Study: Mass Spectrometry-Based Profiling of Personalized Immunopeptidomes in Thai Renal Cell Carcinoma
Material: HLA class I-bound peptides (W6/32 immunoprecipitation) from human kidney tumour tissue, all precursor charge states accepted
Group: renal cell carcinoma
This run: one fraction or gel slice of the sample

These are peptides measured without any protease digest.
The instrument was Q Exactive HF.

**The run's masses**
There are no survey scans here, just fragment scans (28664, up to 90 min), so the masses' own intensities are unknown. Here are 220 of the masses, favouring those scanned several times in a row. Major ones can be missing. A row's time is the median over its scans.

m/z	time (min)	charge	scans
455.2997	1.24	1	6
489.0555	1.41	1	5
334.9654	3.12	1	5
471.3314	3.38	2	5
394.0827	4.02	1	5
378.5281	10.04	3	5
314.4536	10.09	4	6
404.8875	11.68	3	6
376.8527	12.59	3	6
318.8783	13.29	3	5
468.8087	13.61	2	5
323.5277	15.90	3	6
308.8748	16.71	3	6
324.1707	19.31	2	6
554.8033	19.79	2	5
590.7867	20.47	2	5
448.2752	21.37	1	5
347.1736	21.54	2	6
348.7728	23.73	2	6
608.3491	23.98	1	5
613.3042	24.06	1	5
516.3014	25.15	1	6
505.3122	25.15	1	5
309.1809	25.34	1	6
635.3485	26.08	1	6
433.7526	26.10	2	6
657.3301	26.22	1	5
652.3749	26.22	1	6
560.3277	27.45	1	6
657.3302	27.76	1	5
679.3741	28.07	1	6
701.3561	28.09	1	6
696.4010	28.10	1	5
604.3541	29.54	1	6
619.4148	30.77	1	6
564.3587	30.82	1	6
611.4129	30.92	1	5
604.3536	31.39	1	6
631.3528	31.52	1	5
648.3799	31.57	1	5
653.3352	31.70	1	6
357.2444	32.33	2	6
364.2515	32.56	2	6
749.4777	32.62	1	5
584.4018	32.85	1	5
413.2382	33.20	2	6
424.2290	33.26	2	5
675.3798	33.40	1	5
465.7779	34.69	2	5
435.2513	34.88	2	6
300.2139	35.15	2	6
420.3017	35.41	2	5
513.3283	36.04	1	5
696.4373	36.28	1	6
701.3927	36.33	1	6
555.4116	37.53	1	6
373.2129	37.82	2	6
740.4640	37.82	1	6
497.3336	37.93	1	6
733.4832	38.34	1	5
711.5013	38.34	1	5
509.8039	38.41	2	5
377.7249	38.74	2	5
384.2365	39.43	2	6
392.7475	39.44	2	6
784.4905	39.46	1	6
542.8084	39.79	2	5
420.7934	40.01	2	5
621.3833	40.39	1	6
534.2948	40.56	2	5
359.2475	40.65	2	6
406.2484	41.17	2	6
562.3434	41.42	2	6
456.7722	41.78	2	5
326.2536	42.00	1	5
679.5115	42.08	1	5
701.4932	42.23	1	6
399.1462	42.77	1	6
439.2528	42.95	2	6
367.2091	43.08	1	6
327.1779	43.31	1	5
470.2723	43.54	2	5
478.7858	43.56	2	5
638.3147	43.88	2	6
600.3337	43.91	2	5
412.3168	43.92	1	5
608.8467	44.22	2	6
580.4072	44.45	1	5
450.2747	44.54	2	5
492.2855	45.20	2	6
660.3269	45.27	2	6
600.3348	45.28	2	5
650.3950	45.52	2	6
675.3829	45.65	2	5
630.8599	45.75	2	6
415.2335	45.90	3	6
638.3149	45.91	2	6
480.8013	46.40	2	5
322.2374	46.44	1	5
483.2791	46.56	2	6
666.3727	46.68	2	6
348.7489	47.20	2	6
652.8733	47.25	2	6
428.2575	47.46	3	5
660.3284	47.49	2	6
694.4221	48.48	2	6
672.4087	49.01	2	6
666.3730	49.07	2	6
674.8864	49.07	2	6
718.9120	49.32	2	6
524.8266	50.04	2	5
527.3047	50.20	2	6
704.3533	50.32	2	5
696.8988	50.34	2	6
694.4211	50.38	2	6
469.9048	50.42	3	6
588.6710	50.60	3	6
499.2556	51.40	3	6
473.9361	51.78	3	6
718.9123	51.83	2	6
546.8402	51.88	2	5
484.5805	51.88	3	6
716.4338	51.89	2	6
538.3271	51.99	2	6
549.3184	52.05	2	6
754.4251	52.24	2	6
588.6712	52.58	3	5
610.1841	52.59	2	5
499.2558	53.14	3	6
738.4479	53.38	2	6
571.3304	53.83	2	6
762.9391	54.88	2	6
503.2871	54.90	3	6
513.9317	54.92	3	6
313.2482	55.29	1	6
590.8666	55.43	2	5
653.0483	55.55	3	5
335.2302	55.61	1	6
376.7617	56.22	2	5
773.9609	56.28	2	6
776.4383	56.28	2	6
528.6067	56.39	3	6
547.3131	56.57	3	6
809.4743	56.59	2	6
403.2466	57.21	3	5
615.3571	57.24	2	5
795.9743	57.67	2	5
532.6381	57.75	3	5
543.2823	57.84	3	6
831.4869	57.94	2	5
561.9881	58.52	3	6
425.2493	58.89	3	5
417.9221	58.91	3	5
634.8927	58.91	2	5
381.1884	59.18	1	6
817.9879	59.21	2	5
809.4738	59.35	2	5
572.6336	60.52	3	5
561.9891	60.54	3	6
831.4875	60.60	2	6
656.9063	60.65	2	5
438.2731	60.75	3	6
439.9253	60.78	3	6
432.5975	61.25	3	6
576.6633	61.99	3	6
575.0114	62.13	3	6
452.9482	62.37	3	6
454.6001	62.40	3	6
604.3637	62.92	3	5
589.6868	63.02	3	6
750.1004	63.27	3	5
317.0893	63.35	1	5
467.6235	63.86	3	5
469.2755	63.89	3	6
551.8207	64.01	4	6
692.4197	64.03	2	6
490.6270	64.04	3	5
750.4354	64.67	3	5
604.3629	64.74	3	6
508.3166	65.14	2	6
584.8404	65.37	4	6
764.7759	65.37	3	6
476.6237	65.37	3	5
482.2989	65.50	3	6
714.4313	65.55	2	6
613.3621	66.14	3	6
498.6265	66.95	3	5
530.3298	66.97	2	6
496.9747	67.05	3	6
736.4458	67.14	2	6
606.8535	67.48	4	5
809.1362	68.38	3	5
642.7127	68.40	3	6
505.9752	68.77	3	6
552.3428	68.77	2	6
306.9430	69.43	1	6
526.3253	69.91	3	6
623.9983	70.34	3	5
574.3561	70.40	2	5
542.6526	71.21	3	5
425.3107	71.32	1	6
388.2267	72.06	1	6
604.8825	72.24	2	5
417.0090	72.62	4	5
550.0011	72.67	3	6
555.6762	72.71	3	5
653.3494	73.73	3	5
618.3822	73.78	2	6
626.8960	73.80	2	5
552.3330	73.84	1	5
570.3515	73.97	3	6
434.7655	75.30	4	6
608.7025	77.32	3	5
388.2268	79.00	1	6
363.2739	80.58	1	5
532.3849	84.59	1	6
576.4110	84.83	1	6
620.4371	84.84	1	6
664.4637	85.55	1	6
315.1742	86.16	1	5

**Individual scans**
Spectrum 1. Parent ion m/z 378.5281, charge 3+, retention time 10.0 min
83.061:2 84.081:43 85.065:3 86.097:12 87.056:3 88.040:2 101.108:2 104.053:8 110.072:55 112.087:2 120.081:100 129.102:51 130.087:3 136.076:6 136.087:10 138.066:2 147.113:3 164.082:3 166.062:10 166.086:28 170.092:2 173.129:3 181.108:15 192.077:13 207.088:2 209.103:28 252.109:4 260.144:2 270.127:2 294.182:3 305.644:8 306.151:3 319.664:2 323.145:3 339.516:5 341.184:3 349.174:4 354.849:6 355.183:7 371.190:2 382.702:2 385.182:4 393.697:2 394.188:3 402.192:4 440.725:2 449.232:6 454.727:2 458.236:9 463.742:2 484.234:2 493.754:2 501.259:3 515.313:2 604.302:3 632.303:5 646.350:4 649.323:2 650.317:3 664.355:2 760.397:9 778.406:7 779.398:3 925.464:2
Peak identities: 84.081 (Imm-K-NH3), 87.056 (Imm-N), 101.108 (Imm-K), 104.053 (Imm-M), 110.072 (Imm-H), 112.087 (Imm-R-NH3), 120.081 (Imm-F), 166.086 (y1), 181.108 (a2), 209.103 (b2), 252.109 (internal-HN), 260.144 (internal-MK), 294.182 (y2), 305.644 (b5²⁺), 323.145 (b3), 354.849 (y8³⁺), 355.183 (b6²⁺), 402.192 (internal-NMR), 454.727 (y7-NH3²⁺), 501.259 (internal-NMRV), 515.313 (internal-RVMK), 925.464 (y7)
Leading candidate: AHNMRVMKF
Assignment confidence: 99%
From: Elongation factor 2 (EEF2, P13639)

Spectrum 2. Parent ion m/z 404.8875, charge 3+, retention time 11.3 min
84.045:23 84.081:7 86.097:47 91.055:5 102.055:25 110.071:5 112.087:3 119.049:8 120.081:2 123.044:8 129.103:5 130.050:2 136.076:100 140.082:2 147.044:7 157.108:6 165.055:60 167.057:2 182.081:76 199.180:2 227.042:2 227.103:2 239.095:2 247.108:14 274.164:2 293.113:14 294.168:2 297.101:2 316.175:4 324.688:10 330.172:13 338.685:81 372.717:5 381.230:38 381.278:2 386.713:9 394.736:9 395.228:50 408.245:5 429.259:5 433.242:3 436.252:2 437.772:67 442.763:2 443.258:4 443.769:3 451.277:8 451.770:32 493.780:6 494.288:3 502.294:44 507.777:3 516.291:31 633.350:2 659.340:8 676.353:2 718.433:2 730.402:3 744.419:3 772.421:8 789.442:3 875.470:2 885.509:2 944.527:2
Peak identities: 84.045 (Imm-E-H2O), 86.097 (Imm-L/I), 102.055 (Imm-E), 110.071 (Imm-H), 112.087 (Imm-R-NH3), 136.076 (Imm-Y), 182.081 (y1), 227.103 (internal-PE), 274.164 (b4²⁺), 293.113 (y2-H2O), 294.168 (b2), 330.172 (b5-NH3²⁺), 338.685 (b5²⁺), 386.713 (b6-NH3²⁺), 395.228 (b6²⁺), 433.242 (b3-NH3), 442.763 (b7-H2O²⁺), 443.258 (b7-NH3²⁺), 451.770 (b7²⁺), 507.777 (b8-NH3²⁺), 516.291 (b8²⁺), 659.340 (b5-NH3), 772.421 (b6-NH3), 789.442 (b6), 885.509 (b7-NH3)
Leading candidate: RHRPELIEY
Assignment confidence: 99%
From: Alpha-actinin-4 (ACTN4, O43707)

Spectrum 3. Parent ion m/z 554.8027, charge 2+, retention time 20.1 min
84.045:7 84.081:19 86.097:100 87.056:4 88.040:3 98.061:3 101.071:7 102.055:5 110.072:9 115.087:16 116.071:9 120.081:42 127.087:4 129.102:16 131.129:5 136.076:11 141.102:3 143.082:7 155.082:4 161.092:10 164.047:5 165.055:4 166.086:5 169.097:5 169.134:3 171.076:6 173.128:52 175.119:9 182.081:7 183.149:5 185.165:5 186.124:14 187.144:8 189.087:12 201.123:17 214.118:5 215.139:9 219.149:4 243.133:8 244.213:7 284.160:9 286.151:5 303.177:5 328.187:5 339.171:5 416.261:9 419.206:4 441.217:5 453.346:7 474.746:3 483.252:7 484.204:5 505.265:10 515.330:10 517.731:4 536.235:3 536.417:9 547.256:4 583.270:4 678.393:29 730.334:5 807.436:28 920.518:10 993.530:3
Peak identities: 84.045 (Imm-E-H2O), 86.097 (Imm-L/I), 101.071 (Imm-Q), 102.055 (Imm-E), 136.076 (Imm-Y), 161.092 (a2), 171.076 (b2-H2O), 175.119 (y1), 189.087 (b2), 284.160 (b3-H2O), 286.151 (y2-NH3), 303.177 (y2), 416.261 (y3), 505.265 (internal-IEYV), 515.330 (y4), 678.393 (y5), 807.436 (y6), 920.518 (y7)
Leading candidate: STIEYVIQR
Assignment confidence: 99%
From: Protein transport protein Sec23B (SEC23B, Q15437)

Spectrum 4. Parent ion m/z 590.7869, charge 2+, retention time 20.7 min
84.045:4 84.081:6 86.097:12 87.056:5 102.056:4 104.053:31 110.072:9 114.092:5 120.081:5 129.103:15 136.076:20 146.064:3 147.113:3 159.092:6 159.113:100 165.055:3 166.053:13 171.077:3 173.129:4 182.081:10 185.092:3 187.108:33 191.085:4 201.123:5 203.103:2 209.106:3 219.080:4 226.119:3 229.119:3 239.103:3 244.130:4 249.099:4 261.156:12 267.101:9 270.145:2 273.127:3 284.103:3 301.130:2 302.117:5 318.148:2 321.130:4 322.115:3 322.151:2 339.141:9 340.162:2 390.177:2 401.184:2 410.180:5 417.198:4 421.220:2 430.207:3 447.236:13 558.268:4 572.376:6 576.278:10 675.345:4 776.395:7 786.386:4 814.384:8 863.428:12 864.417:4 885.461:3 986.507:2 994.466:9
Peak identities: 84.045 (Imm-E-H2O), 84.081 (Imm-K-NH3), 87.056 (Imm-N), 102.056 (Imm-E), 104.053 (Imm-M), 129.103 (y1-H2O), 147.113 (y1), 159.092 (Imm-W), 159.113 (a2), 173.129 (internal-TV-CO), 187.108 (b2), 191.085 (internal-MS-CO), 201.123 (internal-TV), 219.080 (internal-MS), 229.119 (internal-VE), 244.130 (y2-NH3), 261.156 (y2), 301.130 (internal-WN), 318.148 (b3), 417.198 (internal-STVE), 430.207 (y3-NH3), 447.236 (y3), 558.268 (y4-H2O), 576.278 (y4), 675.345 (y5), 776.395 (y6), 863.428 (y7), 994.466 (y8)
Leading candidate: SVMSTVEWNK
Assignment confidence: 99%
From: eIF5-mimic protein 2 (BZW1, Q7L1Q6)

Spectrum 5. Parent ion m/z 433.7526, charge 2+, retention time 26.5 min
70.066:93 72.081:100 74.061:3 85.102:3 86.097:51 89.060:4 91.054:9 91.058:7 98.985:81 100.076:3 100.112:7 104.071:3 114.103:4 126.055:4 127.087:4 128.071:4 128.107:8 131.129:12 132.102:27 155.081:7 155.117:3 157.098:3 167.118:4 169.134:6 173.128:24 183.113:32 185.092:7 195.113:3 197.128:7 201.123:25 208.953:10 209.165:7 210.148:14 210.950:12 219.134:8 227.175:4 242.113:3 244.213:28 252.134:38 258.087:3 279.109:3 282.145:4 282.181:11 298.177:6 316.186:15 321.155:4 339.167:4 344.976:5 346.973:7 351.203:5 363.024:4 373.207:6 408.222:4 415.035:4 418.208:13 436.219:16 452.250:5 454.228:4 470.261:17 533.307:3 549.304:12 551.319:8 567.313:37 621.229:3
Peak identities: 70.066 (Imm-P), 72.081 (Imm-V), 74.061 (Imm-T), 86.097 (Imm-L/I), 127.087 (internal-PG-CO), 132.102 (y1), 155.081 (internal-PG), 157.098 (internal-PS-CO), 167.118 (internal-PP-CO), 169.134 (internal-VP-CO), 173.128 (a2), 183.113 (b2-H2O), 185.092 (internal-PS), 195.113 (internal-PP), 197.128 (internal-VP), 201.123 (b2), 219.134 (y2), 242.113 (internal-GPS), 252.134 (internal-PPG), 282.181 (b3-H2O), 298.177 (y3-H2O), 316.186 (y3), 339.167 (internal-PGPS), 351.203 (internal-VPPG), 373.207 (y4), 436.219 (internal-PPGPS), 452.250 (y5-H2O), 470.261 (y5), 533.307 (b6-H2O), 549.304 (y6-H2O), 551.319 (b6), 567.313 (y6)
Leading candidate: VTVPPGPSL
Assignment confidence: 99%
From: Putative PIP5K1A and PSMD4-like protein (PIPSL, A2A3N6) (or a close relative)

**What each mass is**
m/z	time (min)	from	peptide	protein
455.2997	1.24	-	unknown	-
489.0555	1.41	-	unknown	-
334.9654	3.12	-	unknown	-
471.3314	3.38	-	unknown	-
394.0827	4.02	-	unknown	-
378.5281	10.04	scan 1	AHNMRVMKF	EEF2
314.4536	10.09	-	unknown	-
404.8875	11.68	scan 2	RHRPELIEY	ACTN4
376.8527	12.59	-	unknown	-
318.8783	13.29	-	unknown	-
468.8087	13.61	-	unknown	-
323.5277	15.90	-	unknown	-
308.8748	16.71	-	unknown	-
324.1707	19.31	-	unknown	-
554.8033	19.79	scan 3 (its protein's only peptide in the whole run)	STIEYVIQR	SEC23B (rests on one peptide)
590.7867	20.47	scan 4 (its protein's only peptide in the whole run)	SVMSTVEWNK	BZW1 (rests on one peptide)
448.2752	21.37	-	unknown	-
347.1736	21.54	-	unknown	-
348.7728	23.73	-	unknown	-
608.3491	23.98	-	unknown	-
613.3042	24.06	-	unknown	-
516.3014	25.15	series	likely a PEG-type polymer or detergent, in a series with steps of C2H4O	-
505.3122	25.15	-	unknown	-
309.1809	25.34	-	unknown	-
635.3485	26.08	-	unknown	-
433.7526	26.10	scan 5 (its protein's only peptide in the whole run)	VTVPPGPSL	PIPSL (or a close relative) (rests on one peptide)
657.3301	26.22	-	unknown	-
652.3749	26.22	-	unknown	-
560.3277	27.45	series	likely a PEG-type polymer or detergent, in a series with steps of C2H4O	-
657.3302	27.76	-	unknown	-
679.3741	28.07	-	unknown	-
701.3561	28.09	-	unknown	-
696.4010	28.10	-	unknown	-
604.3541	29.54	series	likely a PEG-type polymer or detergent, in a series with steps of C2H4O	-
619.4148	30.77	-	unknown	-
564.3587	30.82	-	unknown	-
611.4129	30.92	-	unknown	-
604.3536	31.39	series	likely a PEG-type polymer or detergent, in a series with steps of C2H4O	-
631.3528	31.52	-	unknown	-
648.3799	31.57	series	likely a PEG-type polymer or detergent, in a series with steps of C2H4O	-
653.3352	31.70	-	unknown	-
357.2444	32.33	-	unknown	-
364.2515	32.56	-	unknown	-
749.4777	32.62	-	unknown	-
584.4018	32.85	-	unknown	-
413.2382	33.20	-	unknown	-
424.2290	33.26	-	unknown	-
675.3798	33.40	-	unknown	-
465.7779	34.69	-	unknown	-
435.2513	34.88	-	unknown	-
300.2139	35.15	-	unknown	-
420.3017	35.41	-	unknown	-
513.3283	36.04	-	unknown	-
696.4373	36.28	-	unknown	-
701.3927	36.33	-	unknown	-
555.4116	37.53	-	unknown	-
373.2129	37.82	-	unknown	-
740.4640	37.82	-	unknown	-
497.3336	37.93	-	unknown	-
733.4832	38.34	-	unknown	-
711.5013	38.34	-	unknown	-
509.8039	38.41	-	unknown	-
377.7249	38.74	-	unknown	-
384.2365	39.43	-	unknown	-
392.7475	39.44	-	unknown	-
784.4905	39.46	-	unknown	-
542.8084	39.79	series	likely a PEG-type polymer or detergent, in a series with steps of C2H4O	-
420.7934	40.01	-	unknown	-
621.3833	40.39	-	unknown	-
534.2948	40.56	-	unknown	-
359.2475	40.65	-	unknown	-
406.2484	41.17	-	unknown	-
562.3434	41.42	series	likely a PEG-type polymer or detergent, in a series with steps of C2H4O	-
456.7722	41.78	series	likely a PEG-type polymer or detergent, in a series with steps of C2H4O	-
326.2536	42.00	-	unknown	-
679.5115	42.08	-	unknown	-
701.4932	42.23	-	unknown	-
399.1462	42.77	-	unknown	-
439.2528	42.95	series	likely a PEG-type polymer or detergent, in a series with steps of C2H4O	-
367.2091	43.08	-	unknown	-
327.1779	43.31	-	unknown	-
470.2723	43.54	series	likely a PEG-type polymer or detergent, in a series with steps of C2H4O	-
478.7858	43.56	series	likely a PEG-type polymer or detergent, in a series with steps of C2H4O	-
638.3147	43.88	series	likely a PEG-type polymer or detergent, in a series with steps of C2H4O	-
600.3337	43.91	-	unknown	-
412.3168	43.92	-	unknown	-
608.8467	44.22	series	likely a PEG-type polymer or detergent, in a series with steps of C2H4O	-
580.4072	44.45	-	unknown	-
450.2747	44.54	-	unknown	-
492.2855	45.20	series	likely a PEG-type polymer or detergent, in a series with steps of C2H4O	-
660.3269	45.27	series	likely a PEG-type polymer or detergent, in a series with steps of C2H4O	-
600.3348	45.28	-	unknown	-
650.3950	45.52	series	likely a PEG-type polymer or detergent, in a series with steps of C2H4O	-
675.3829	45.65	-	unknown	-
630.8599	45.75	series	likely a PEG-type polymer or detergent, in a series with steps of C2H4O	-
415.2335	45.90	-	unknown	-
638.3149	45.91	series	likely a PEG-type polymer or detergent, in a series with steps of C2H4O	-
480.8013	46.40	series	likely a PEG-type polymer or detergent, in a series with steps of C2H4O	-
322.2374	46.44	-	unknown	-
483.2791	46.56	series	likely a PEG-type polymer or detergent, in a series with steps of C2H4O	-
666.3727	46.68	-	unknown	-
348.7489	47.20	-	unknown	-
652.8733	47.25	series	likely a PEG-type polymer or detergent, in a series with steps of C2H4O	-
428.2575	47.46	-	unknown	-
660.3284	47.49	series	likely a PEG-type polymer or detergent, in a series with steps of C2H4O	-
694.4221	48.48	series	likely a PEG-type polymer or detergent, in a series with steps of C2H4O	-
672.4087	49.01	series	likely a PEG-type polymer or detergent, in a series with steps of C2H4O	-
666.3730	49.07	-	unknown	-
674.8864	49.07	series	likely a PEG-type polymer or detergent, in a series with steps of C2H4O	-
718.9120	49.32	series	likely a PEG-type polymer or detergent, in a series with steps of C2H4O	-
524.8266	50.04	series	likely a PEG-type polymer or detergent, in a series with steps of C2H4O	-
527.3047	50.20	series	likely a PEG-type polymer or detergent, in a series with steps of C2H4O	-
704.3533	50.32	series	likely a PEG-type polymer or detergent, in a series with steps of C2H4O	-
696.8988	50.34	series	likely a PEG-type polymer or detergent, in a series with steps of C2H4O	-
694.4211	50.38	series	likely a PEG-type polymer or detergent, in a series with steps of C2H4O	-
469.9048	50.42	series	likely a PEG-type polymer or detergent, in a series with steps of C2H4O	-
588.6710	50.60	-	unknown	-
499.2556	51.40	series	likely a PEG-type polymer or detergent, in a series with steps of C2H4O	-
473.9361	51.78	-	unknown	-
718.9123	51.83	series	likely a PEG-type polymer or detergent, in a series with steps of C2H4O	-
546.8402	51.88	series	likely a PEG-type polymer or detergent, in a series with steps of C2H4O	-
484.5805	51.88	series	likely a PEG-type polymer or detergent, in a series with steps of C2H4O	-
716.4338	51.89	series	likely a PEG-type polymer or detergent, in a series with steps of C2H4O	-
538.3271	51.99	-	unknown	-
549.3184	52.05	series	likely a PEG-type polymer or detergent, in a series with steps of C2H4O	-
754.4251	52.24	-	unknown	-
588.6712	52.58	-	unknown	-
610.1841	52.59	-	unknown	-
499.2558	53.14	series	likely a PEG-type polymer or detergent, in a series with steps of C2H4O	-
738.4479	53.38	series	likely a PEG-type polymer or detergent, in a series with steps of C2H4O	-
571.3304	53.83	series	likely a PEG-type polymer or detergent, in a series with steps of C2H4O	-
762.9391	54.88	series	likely a PEG-type polymer or detergent, in a series with steps of C2H4O	-
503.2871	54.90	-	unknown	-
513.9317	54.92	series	likely a PEG-type polymer or detergent, in a series with steps of C2H4O	-
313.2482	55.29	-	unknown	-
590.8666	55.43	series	likely a PEG-type polymer or detergent, in a series with steps of C2H4O	-
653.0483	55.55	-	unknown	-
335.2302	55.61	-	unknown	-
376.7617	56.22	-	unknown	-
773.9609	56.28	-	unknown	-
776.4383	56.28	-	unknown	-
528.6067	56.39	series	likely a PEG-type polymer or detergent, in a series with steps of C2H4O	-
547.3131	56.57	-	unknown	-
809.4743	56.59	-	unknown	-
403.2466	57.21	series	likely a PEG-type polymer or detergent, in a series with steps of C2H4O	-
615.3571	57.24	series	likely a PEG-type polymer or detergent, in a series with steps of C2H4O	-
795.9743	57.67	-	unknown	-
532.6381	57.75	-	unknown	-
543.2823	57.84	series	likely a PEG-type polymer or detergent, in a series with steps of C2H4O	-
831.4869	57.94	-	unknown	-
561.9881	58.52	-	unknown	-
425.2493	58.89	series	likely a PEG-type polymer or detergent, in a series with steps of C2H4O	-
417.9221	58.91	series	likely a PEG-type polymer or detergent, in a series with steps of C2H4O	-
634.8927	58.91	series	likely a PEG-type polymer or detergent, in a series with steps of C2H4O	-
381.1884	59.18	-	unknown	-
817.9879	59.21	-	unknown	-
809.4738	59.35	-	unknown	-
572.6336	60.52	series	likely a PEG-type polymer or detergent, in a series with steps of C2H4O	-
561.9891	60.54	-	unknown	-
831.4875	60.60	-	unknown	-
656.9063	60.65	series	likely a PEG-type polymer or detergent, in a series with steps of C2H4O	-
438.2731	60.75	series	likely a PEG-type polymer or detergent, in a series with steps of C2H4O	-
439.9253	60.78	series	likely a PEG-type polymer or detergent, in a series with steps of C2H4O	-
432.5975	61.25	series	likely a PEG-type polymer or detergent, in a series with steps of C2H4O	-
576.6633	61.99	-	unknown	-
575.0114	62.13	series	likely a PEG-type polymer or detergent, in a series with steps of C2H4O	-
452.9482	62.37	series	likely a PEG-type polymer or detergent, in a series with steps of C2H4O	-
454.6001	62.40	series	likely a PEG-type polymer or detergent, in a series with steps of C2H4O	-
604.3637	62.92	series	likely a PEG-type polymer or detergent, in a series with steps of C2H4O	-
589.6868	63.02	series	likely a PEG-type polymer or detergent, in a series with steps of C2H4O	-
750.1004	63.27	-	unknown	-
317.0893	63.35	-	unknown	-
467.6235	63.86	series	likely a PEG-type polymer or detergent, in a series with steps of C2H4O	-
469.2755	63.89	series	likely a PEG-type polymer or detergent, in a series with steps of C2H4O	-
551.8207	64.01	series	likely a PEG-type polymer or detergent, in a series with steps of C2H4O	-
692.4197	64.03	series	likely a PEG-type polymer or detergent, in a series with steps of C2H4O	-
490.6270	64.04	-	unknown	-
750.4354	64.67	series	likely a PEG-type polymer or detergent, in a series with steps of C2H4O	-
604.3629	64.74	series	likely a PEG-type polymer or detergent, in a series with steps of C2H4O	-
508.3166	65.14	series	likely a PEG-type polymer or detergent, in a series with steps of C2H4O	-
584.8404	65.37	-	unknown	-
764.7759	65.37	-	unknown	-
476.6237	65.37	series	likely a PEG-type polymer or detergent, in a series with steps of C2H4O	-
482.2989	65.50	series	likely a PEG-type polymer or detergent, in a series with steps of C2H4O	-
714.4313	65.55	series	likely a PEG-type polymer or detergent, in a series with steps of C2H4O	-
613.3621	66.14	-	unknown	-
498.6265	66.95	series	likely a PEG-type polymer or detergent, in a series with steps of C2H4O	-
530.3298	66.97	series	likely a PEG-type polymer or detergent, in a series with steps of C2H4O	-
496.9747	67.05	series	likely a PEG-type polymer or detergent, in a series with steps of C2H4O	-
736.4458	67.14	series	likely a PEG-type polymer or detergent, in a series with steps of C2H4O	-
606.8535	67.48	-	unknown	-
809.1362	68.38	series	likely a PEG-type polymer or detergent, in a series with steps of C2H4O	-
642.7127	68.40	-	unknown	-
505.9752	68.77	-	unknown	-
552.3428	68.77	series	likely a PEG-type polymer or detergent, in a series with steps of C2H4O	-
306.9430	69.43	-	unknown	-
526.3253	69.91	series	likely a PEG-type polymer or detergent, in a series with steps of C2H4O	-
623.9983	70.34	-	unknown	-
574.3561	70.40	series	likely a PEG-type polymer or detergent, in a series with steps of C2H4O	-
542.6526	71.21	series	likely a PEG-type polymer or detergent, in a series with steps of C2H4O	-
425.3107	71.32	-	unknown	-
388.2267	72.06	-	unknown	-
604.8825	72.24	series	likely a PEG-type polymer or detergent, in a series with steps of C2H4O	-
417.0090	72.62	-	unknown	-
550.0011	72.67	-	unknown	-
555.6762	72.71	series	likely a PEG-type polymer or detergent, in a series with steps of C2H4O	-
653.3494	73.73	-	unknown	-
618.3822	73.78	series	likely a PEG-type polymer or detergent, in a series with steps of C2H4O	-
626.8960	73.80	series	likely a PEG-type polymer or detergent, in a series with steps of C2H4O	-
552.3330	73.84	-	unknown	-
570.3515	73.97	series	likely a PEG-type polymer or detergent, in a series with steps of C2H4O	-
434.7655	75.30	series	likely a PEG-type polymer or detergent, in a series with steps of C2H4O	-
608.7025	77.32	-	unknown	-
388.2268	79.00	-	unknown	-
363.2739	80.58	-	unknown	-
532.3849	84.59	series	likely a PEG-type polymer or detergent, in a series with steps of C2H4O	-
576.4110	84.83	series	likely a PEG-type polymer or detergent, in a series with steps of C2H4O	-
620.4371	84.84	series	likely a PEG-type polymer or detergent, in a series with steps of C2H4O	-
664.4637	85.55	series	likely a PEG-type polymer or detergent, in a series with steps of C2H4O	-
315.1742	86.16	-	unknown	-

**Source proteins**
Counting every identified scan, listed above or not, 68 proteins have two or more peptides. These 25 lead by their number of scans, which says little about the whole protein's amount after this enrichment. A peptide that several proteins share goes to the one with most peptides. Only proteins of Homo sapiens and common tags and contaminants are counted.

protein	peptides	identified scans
Perilipin-2 (PLIN2, Q99541)	5	22
Nesprin-2 (SYNE2, Q8WXH0)	5	8
Fructose-bisphosphate aldolase A (ALDOA, P04075)	2	8
Alpha-actinin-4 (ACTN4, O43707)	2	7
Spectrin beta chain, non-erythrocytic 1 (SPTBN1, Q01082)	4	6
Phospholipase A and acyltransferase 4 (PLAAT4, Q9UL19)	3	6
Plectin (PLEC, Q15149)	2	6
Vimentin (VIM, P08670)	2	6
Elongation factor 2 (EEF2, P13639)	2	6
Probable ATP-dependent RNA helicase DDX17 (DDX17, Q92841)	2	5
Talin-1 (TLN1, Q9Y490)	4	4
Histone H1.4 (H1-4, P10412) (or a close relative)	3	4
Forkhead box protein J3 (FOXJ3, Q9UPW0)	2	4
Beta-2-microglobulin (B2M, P61769)	2	4
Serine/threonine-protein kinase PLK2 (PLK2, Q9NYY3)	2	4
Thioredoxin-interacting protein (TXNIP, Q9H3M7)	2	4
Coatomer subunit gamma-1 (COPG1, Q9Y678)	2	4
Splicing factor 3B subunit 3 (SF3B3, Q15393)	2	4
Betaine--homocysteine S-methyltransferase 1 (BHMT, Q93088)	2	4
Chromodomain-helicase-DNA-binding protein 4 (CHD4, Q14839)	2	4
Annexin A5 (ANXA5, P08758)	2	4
6-phosphofructo-2-kinase/fructose-2,6-bisphosphatase 3 (PFKFB3, Q16875) (or a close relative)	2	4
Enhancer of filamentation 1 (NEDD9, Q14511)	3	3
Gamma-interferon-inducible protein 16 (IFI16, Q16666)	3	3
Albumin (ALB, P02769, Bos taurus), a common contaminant	3	3